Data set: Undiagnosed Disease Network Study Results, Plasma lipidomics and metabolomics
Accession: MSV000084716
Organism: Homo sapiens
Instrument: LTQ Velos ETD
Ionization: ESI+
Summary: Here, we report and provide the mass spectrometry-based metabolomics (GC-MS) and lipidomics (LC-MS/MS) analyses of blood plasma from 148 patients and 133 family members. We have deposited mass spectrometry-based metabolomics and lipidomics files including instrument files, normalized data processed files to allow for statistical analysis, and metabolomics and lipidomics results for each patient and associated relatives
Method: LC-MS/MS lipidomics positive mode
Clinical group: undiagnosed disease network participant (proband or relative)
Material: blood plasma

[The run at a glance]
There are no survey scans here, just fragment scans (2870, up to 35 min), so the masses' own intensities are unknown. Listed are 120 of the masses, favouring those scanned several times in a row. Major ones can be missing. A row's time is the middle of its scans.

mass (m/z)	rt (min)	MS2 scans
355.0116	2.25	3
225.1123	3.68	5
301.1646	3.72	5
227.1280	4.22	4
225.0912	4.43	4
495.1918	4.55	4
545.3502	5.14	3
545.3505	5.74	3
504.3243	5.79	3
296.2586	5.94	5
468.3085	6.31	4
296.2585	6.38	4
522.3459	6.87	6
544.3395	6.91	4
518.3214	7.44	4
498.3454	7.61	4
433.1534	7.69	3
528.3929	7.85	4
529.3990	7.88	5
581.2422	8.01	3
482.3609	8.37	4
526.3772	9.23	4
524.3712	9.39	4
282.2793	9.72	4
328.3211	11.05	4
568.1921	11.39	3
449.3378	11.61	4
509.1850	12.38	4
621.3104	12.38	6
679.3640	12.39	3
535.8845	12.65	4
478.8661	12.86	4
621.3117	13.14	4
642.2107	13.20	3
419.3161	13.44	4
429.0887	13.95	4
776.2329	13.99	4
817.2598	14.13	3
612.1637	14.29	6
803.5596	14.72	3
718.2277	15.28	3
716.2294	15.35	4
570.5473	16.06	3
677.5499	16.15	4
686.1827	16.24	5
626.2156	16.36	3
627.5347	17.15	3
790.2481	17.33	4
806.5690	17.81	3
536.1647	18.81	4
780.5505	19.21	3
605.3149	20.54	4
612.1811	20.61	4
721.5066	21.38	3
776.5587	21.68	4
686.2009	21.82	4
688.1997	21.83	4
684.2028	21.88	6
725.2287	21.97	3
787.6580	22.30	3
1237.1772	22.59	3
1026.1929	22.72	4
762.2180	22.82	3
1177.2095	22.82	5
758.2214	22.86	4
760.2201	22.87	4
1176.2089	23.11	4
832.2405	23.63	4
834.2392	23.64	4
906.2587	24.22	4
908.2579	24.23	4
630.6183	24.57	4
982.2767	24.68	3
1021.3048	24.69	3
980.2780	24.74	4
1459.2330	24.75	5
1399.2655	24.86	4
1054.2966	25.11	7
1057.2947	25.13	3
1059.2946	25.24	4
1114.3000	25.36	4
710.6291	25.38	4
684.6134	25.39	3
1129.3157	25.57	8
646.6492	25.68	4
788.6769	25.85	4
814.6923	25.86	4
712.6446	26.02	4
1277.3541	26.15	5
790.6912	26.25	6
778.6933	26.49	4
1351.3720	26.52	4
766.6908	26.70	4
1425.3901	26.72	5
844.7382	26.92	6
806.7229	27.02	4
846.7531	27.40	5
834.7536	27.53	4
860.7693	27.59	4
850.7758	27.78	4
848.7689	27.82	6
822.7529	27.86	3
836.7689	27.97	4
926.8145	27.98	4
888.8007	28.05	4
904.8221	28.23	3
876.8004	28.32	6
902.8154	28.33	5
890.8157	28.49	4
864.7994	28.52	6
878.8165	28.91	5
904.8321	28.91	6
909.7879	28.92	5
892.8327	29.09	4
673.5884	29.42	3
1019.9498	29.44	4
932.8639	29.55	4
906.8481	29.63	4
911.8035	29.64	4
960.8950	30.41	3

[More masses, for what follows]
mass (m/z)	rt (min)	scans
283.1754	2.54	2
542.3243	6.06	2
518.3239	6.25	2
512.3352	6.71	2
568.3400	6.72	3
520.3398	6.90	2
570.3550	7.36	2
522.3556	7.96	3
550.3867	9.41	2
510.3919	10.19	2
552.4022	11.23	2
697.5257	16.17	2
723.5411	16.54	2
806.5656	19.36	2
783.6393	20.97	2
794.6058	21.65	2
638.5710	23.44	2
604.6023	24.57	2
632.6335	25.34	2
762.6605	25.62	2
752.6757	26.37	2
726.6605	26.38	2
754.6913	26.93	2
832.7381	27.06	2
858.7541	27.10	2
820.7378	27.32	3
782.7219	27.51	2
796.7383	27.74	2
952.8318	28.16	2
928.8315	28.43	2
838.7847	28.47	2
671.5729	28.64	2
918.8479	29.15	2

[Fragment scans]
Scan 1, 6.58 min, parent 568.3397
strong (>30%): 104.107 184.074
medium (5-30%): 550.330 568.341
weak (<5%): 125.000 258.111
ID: Fragment formulas: 550.330 C30H49NO6P+, 184.074 C5H15NO4P+, 104.107 C5H14NO+. Level 3: LPC 22:6 | C30H50NO7P | [M+H]+.

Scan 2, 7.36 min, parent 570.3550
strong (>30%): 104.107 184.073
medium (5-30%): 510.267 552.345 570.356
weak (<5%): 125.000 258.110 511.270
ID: Peaks explained: 184.073 C5H15NO4P+, 104.107 C5H14NO+. [M+H]+ of LPC 22:5, C30H52NO7P (rule-based lipid annotation). The chain is known only by its carbons and double bonds.

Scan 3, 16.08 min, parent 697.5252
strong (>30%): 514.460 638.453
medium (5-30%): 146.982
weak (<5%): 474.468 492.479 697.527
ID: Fragment formulas: 638.453 C34H66NNaO6P+, 146.982 C2H5NaO4P+. Lipid SM 32:1;O2 (C37H75N2O6P, [M+Na]+); chains and positions are not fixed.

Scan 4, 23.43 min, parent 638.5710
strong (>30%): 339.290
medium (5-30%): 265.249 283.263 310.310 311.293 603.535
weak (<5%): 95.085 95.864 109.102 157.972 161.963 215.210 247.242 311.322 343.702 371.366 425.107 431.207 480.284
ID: Peaks explained: 603.535 C39H71O4+, 339.290 C21H39O3+, 311.293 C20H39O2+, 310.310 C20H40NO+, 283.263 C18H35O2+, 95.085 C7H11+. diacylglycerol; DG 18:1_18:1; C39H72O5; [M+NH4]+. Double-bond positions are not determined.

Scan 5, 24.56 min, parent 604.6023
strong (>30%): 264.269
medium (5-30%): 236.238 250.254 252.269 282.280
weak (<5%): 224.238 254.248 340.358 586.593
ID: Peaks explained: 282.280 C18H36NO+, 264.269 C18H34N+, 254.248 C16H32NO+, 252.269 C17H34N+, 250.254 C17H32N+, 236.238 C16H30N+. ceramide; Cer 18:1;O2/22:0; C40H79NO3; [M+H-H2O]+. Double-bond positions are not determined.

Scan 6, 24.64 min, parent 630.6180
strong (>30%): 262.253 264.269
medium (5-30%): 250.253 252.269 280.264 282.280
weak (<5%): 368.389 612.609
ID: Assigned ions: 282.280 C18H36NO+, 280.264 C18H34NO+, 264.269 C18H34N+, 262.253 C18H32N+, 252.269 C17H34N+, 250.253 C17H32N+. Cer 42:2;O2, C42H81NO3, [M+H-H2O]+; ceramide by its class-specific fragments. Only the total of carbons and double bonds is known.

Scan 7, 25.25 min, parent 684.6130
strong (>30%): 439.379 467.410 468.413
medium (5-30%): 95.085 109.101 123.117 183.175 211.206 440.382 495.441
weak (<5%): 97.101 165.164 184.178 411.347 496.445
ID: Peaks explained: 467.410 C29H55O4+, 439.379 C27H51O4+. Level 3: TG 38:0 | C41H78O6 | [M+NH4]+.

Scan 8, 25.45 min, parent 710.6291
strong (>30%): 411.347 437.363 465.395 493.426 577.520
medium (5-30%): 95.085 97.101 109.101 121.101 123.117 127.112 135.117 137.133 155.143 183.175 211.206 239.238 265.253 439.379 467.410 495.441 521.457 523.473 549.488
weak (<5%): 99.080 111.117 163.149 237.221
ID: Fragments: 493.426 C31H57O4+, 437.363 C27H49O4+, 411.347 C25H47O4+. [M+NH4]+ of TG 40:1, C43H80O6 (rule-based lipid annotation).

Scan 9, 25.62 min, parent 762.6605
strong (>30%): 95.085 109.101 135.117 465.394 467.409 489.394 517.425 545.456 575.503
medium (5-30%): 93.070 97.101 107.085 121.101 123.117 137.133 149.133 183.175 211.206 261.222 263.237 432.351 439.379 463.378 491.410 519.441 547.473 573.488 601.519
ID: Fragment formulas: 467.409 C29H55O4+, 465.394 C29H53O4+. Lipid: TG 44:3 (C47H84O6, [M+NH4]+).

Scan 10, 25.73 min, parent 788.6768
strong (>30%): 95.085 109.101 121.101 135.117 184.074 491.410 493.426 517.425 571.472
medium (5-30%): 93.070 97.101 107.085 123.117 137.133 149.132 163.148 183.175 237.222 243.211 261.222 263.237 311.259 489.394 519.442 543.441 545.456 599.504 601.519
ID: Assigned product ions: 493.426 C31H57O4+, 491.410 C31H55O4+. [M+NH4]+ of TG 46:4, C49H86O6 (rule-based lipid annotation).

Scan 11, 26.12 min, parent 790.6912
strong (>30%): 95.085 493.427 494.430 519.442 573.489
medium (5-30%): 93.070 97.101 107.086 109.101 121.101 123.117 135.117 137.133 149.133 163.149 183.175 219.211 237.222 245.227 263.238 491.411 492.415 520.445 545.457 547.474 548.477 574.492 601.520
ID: Fragment formulas: 573.489 C37H65O4+, 519.442 C33H59O4+, 493.427 C31H57O4+, 491.411 C31H55O4+, 109.101 C8H13+, 95.085 C7H11+. triacylglycerol; TG 46:3; C49H88O6; [M+NH4]+.

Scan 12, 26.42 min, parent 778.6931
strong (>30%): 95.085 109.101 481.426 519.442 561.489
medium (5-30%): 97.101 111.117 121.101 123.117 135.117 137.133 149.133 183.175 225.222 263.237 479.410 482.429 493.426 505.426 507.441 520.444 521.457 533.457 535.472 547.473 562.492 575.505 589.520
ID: Fragments: 561.489 C36H65O4+, 519.442 C33H59O4+, 481.426 C30H57O4+, 95.085 C7H11+. Level 3: TG 45:2 | C48H88O6 | [M+NH4]+. Only the total of carbons and double bonds is known.

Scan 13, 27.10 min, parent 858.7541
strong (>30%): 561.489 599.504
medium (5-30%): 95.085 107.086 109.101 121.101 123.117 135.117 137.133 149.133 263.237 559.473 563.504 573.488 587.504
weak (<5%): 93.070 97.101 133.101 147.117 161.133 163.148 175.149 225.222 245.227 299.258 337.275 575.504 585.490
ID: Assigned product ions: 599.504 C39H67O4+, 561.489 C36H65O4+. triacylglycerol; TG 51:4; C54H96O6; [M+NH4]+.

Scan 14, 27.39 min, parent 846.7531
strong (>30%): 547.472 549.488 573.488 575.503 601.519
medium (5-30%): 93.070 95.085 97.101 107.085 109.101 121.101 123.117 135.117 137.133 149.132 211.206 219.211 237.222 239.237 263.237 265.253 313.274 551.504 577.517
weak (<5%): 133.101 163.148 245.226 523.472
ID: Peaks explained: 573.488 C37H65O4+, 549.488 C35H65O4+. Lipid: TG 50:3 (C53H96O6, [M+NH4]+).

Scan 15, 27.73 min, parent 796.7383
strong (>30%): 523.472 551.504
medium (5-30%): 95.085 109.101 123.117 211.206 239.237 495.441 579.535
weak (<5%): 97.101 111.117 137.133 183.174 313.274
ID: Fragments: 551.504 C35H67O4+, 523.472 C33H63O4+. Level 3: TG 46:0 | C49H94O6 | [M+NH4]+.

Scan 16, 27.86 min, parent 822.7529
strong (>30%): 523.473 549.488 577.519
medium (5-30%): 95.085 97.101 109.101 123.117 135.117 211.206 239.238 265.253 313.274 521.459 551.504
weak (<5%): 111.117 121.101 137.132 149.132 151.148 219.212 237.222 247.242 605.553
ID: Fragment formulas: 577.519 C37H69O4+, 551.504 C35H67O4+, 549.488 C35H65O4+, 523.473 C33H63O4+, 109.101 C8H13+, 95.085 C7H11+. triacylglycerol; TG 48:1; C51H96O6; [M+NH4]+. Only the total of carbons and double bonds is known.

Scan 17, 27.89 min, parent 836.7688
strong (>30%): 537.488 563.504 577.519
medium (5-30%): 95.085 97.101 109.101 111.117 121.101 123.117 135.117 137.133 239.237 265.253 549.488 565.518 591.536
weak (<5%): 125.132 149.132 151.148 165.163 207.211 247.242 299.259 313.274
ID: triacylglycerol; TG 49:1; C52H98O6; [M+NH4]+.

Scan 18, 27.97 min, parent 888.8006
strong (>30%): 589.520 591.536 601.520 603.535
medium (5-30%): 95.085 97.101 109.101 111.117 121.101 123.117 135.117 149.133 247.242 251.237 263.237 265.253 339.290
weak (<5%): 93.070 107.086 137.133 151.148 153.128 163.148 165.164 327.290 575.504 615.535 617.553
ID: Level 3: TG 53:3 | C56H102O6 | [M+NH4]+.

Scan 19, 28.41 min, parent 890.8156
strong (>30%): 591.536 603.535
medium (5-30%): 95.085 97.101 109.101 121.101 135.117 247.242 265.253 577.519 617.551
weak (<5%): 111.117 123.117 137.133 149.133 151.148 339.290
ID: Fragments: 603.535 C39H71O4+, 591.536 C38H71O4+, 265.253 C18H33O+. Lipid: TG 53:2 (C56H104O6, [M+NH4]+).

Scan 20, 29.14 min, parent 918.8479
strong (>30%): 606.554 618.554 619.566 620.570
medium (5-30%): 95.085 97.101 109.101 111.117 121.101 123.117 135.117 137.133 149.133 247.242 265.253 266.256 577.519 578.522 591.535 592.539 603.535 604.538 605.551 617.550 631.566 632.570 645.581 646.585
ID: Fragment formulas: 619.566 C40H75O4+, 605.551 C39H73O4+, 95.085 C7H11+. [M+NH4]+ of TG 55:2, C58H108O6 (rule-based lipid annotation).

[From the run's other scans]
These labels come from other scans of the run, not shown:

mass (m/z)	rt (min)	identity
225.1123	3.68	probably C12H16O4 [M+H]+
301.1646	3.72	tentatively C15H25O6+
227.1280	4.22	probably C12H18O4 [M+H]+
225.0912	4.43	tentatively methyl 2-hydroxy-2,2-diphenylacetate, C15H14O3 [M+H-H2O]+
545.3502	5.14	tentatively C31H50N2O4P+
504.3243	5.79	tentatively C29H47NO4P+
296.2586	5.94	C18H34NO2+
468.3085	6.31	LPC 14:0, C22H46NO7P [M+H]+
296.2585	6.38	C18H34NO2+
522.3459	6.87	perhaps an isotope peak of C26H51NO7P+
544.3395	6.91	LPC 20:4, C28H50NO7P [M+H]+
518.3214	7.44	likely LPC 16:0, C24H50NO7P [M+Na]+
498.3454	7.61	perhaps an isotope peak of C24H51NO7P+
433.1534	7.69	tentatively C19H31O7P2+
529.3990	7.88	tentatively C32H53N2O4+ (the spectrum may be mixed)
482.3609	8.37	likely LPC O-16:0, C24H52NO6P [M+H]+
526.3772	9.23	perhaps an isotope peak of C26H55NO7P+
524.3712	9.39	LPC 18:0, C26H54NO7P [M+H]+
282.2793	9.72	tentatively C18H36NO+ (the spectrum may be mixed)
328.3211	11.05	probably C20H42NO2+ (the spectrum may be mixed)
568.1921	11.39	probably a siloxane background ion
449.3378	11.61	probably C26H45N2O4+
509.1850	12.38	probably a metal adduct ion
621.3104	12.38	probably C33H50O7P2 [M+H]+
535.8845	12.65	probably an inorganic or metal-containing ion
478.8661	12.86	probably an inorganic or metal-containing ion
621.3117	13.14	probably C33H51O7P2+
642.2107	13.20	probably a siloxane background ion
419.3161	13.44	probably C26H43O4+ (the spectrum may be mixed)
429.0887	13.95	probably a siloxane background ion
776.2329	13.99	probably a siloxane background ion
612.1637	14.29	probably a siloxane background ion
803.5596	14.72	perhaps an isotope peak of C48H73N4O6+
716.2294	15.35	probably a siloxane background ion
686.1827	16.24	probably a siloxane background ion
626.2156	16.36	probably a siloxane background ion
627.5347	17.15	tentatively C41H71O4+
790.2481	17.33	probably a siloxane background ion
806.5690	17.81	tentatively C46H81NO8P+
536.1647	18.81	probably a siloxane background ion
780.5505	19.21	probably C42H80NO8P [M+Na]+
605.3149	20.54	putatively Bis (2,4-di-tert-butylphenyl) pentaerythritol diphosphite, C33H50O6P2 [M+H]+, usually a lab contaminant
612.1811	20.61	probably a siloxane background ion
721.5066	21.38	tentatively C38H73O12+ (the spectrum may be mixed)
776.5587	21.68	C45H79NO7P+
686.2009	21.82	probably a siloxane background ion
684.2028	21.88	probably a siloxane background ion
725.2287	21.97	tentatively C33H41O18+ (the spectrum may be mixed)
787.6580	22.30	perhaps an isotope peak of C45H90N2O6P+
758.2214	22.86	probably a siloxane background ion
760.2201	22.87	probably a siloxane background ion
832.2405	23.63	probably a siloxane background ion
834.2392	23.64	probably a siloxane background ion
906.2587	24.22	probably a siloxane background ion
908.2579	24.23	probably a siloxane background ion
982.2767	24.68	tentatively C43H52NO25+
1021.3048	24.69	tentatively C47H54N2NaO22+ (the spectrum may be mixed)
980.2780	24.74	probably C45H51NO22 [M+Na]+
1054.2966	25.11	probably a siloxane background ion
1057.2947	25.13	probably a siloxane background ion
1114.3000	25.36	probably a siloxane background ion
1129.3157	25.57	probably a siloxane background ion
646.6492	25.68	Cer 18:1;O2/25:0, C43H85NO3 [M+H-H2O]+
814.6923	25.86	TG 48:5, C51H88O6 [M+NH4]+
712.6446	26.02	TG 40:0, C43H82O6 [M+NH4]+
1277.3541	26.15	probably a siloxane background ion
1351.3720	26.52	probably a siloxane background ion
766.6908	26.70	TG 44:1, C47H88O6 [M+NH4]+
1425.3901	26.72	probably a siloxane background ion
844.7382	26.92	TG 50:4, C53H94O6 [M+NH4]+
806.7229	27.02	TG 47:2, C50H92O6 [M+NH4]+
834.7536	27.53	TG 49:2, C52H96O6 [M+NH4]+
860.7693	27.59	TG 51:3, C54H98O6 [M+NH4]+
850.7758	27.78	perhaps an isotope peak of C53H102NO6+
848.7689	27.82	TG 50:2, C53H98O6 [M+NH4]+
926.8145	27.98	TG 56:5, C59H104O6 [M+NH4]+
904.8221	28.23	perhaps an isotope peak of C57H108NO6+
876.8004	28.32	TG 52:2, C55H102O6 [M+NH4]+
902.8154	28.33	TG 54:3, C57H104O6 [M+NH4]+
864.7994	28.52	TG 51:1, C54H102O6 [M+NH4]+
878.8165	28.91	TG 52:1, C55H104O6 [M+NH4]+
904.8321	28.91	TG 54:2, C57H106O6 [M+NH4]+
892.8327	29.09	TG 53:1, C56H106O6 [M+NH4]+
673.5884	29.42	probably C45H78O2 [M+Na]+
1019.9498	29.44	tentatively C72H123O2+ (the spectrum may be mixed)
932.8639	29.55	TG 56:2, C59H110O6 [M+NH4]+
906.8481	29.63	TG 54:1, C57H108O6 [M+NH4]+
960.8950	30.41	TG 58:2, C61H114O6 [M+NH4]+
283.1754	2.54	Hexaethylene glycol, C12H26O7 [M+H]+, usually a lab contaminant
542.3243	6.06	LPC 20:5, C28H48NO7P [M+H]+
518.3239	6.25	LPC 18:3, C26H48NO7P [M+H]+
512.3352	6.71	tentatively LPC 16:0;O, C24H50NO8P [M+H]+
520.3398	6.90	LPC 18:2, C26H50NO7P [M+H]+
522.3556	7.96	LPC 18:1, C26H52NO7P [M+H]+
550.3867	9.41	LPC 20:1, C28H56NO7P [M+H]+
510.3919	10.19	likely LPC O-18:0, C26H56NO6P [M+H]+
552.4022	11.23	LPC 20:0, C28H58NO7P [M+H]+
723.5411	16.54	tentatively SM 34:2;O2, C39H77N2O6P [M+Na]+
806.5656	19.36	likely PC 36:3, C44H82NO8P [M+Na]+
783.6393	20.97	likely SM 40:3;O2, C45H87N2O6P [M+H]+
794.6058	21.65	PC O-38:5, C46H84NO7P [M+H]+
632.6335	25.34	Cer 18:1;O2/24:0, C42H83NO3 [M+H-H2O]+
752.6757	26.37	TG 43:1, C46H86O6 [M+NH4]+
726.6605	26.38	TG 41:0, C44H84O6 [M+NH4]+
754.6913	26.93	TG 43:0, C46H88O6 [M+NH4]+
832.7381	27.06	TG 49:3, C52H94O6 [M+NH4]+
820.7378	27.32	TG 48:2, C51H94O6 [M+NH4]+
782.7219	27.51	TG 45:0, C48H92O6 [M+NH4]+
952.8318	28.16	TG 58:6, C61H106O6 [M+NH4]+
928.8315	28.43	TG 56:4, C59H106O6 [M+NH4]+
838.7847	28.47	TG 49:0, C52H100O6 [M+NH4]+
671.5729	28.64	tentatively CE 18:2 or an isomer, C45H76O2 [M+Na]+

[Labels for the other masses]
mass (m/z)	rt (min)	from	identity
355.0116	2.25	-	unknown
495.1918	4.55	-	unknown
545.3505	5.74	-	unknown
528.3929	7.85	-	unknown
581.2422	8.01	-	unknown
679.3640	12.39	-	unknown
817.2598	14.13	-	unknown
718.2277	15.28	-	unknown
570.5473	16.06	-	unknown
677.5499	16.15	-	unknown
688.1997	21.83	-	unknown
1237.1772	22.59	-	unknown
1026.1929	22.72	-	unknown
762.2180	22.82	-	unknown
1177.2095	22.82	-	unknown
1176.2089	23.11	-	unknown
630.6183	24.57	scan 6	Cer 42:2;O2, C42H81NO3 [M+H-H2O]+
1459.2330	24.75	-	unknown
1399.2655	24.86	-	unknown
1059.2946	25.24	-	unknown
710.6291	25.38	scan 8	TG 40:1, C43H80O6 [M+NH4]+
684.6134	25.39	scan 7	TG 38:0, C41H78O6 [M+NH4]+
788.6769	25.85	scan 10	TG 46:4, C49H86O6 [M+NH4]+
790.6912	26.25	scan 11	TG 46:3, C49H88O6 [M+NH4]+
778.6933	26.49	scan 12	TG 45:2, C48H88O6 [M+NH4]+
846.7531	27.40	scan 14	TG 50:3, C53H96O6 [M+NH4]+
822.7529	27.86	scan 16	TG 48:1, C51H96O6 [M+NH4]+
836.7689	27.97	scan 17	TG 49:1, C52H98O6 [M+NH4]+
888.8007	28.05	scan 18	TG 53:3, C56H102O6 [M+NH4]+
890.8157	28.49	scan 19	TG 53:2, C56H104O6 [M+NH4]+
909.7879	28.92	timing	probably [M+Na]+ of the molecule that gives 904.8321 (TG 54:2)
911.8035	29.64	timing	probably [M+Na]+ of the molecule that gives 906.8481 (TG 54:1)
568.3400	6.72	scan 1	LPC 22:6, C30H50NO7P [M+H]+
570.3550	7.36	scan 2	LPC 22:5, C30H52NO7P [M+H]+
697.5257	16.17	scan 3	SM 32:1;O2, C37H75N2O6P [M+Na]+
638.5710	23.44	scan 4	DG 18:1_18:1, C39H72O5 [M+NH4]+
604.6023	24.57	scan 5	Cer 18:1;O2/22:0, C40H79NO3 [M+H-H2O]+
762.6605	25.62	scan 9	TG 44:3, C47H84O6 [M+NH4]+
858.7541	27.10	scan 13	TG 51:4, C54H96O6 [M+NH4]+
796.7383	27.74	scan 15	TG 46:0, C49H94O6 [M+NH4]+
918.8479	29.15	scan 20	TG 55:2, C58H108O6 [M+NH4]+

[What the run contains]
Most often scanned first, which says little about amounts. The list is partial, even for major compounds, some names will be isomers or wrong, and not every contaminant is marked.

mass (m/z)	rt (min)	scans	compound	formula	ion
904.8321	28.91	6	TG 54:2	C57H106O6	[M+NH4]+
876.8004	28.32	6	TG 52:2	C55H102O6	[M+NH4]+
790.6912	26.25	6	TG 46:3	C49H88O6	[M+NH4]+
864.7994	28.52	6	TG 51:1	C54H102O6	[M+NH4]+
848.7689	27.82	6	TG 50:2	C53H98O6	[M+NH4]+
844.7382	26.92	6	TG 50:4	C53H94O6	[M+NH4]+
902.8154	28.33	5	TG 54:3	C57H104O6	[M+NH4]+
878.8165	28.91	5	TG 52:1	C55H104O6	[M+NH4]+
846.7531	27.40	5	TG 50:3	C53H96O6	[M+NH4]+
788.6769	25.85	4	TG 46:4	C49H86O6	[M+NH4]+
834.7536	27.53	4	TG 49:2	C52H96O6	[M+NH4]+
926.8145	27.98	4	TG 56:5	C59H104O6	[M+NH4]+
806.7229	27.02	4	TG 47:2	C50H92O6	[M+NH4]+
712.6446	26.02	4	TG 40:0	C43H82O6	[M+NH4]+
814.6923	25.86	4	TG 48:5	C51H88O6	[M+NH4]+
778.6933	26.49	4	TG 45:2	C48H88O6	[M+NH4]+
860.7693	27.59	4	TG 51:3	C54H98O6	[M+NH4]+
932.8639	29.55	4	TG 56:2	C59H110O6	[M+NH4]+
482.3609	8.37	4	likely LPC O-16:0	C24H52NO6P	[M+H]+
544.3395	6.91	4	LPC 20:4	C28H50NO7P	[M+H]+
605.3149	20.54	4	putatively Bis (2,4-di-tert-butylphenyl) pentaerythritol diphosphite, usually a lab contaminant	C33H50O6P2	[M+H]+
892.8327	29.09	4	TG 53:1	C56H106O6	[M+NH4]+
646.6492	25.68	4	Cer 18:1;O2/25:0	C43H85NO3	[M+H-H2O]+
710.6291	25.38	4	TG 40:1	C43H80O6	[M+NH4]+
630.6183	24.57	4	Cer 42:2;O2	C42H81NO3	[M+H-H2O]+
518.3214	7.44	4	likely LPC 16:0	C24H50NO7P	[M+Na]+
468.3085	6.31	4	LPC 14:0	C22H46NO7P	[M+H]+
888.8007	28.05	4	TG 53:3	C56H102O6	[M+NH4]+
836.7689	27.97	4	TG 49:1	C52H98O6	[M+NH4]+
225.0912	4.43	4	tentatively methyl 2-hydroxy-2,2-diphenylacetate	C15H14O3	[M+H-H2O]+
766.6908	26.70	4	TG 44:1	C47H88O6	[M+NH4]+
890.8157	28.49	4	TG 53:2	C56H104O6	[M+NH4]+
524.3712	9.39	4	LPC 18:0	C26H54NO7P	[M+H]+
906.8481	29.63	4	TG 54:1	C57H108O6	[M+NH4]+
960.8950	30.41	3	TG 58:2	C61H114O6	[M+NH4]+
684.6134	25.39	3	TG 38:0	C41H78O6	[M+NH4]+
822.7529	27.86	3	TG 48:1	C51H96O6	[M+NH4]+
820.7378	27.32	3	TG 48:2	C51H94O6	[M+NH4]+
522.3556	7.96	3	LPC 18:1	C26H52NO7P	[M+H]+
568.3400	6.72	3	LPC 22:6	C30H50NO7P	[M+H]+
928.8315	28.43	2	TG 56:4	C59H106O6	[M+NH4]+
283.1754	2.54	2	Hexaethylene glycol, usually a lab contaminant	C12H26O7	[M+H]+
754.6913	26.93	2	TG 43:0	C46H88O6	[M+NH4]+
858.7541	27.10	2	TG 51:4	C54H96O6	[M+NH4]+
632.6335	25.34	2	Cer 18:1;O2/24:0	C42H83NO3	[M+H-H2O]+
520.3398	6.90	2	LPC 18:2	C26H50NO7P	[M+H]+
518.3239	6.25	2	LPC 18:3	C26H48NO7P	[M+H]+
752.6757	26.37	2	TG 43:1	C46H86O6	[M+NH4]+
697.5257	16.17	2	SM 32:1;O2	C37H75N2O6P	[M+Na]+
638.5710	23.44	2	DG 18:1_18:1	C39H72O5	[M+NH4]+
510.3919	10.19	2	likely LPC O-18:0	C26H56NO6P	[M+H]+
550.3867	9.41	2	LPC 20:1	C28H56NO7P	[M+H]+
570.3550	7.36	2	LPC 22:5	C30H52NO7P	[M+H]+
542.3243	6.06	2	LPC 20:5	C28H48NO7P	[M+H]+
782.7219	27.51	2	TG 45:0	C48H92O6	[M+NH4]+
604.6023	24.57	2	Cer 18:1;O2/22:0	C40H79NO3	[M+H-H2O]+
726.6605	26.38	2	TG 41:0	C44H84O6	[M+NH4]+
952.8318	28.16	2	TG 58:6	C61H106O6	[M+NH4]+
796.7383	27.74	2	TG 46:0	C49H94O6	[M+NH4]+
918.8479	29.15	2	TG 55:2	C58H108O6	[M+NH4]+
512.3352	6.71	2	tentatively LPC 16:0;O	C24H50NO8P	[M+H]+
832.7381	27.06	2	TG 49:3	C52H94O6	[M+NH4]+
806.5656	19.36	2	likely PC 36:3	C44H82NO8P	[M+Na]+
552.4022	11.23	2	LPC 20:0	C28H58NO7P	[M+H]+
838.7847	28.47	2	TG 49:0	C52H100O6	[M+NH4]+
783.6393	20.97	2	likely SM 40:3;O2	C45H87N2O6P	[M+H]+
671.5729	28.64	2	tentatively CE 18:2 or an isomer	C45H76O2	[M+Na]+
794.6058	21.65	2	PC O-38:5	C46H84NO7P	[M+H]+
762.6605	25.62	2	TG 44:3	C47H84O6	[M+NH4]+
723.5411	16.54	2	tentatively SM 34:2;O2	C39H77N2O6P	[M+Na]+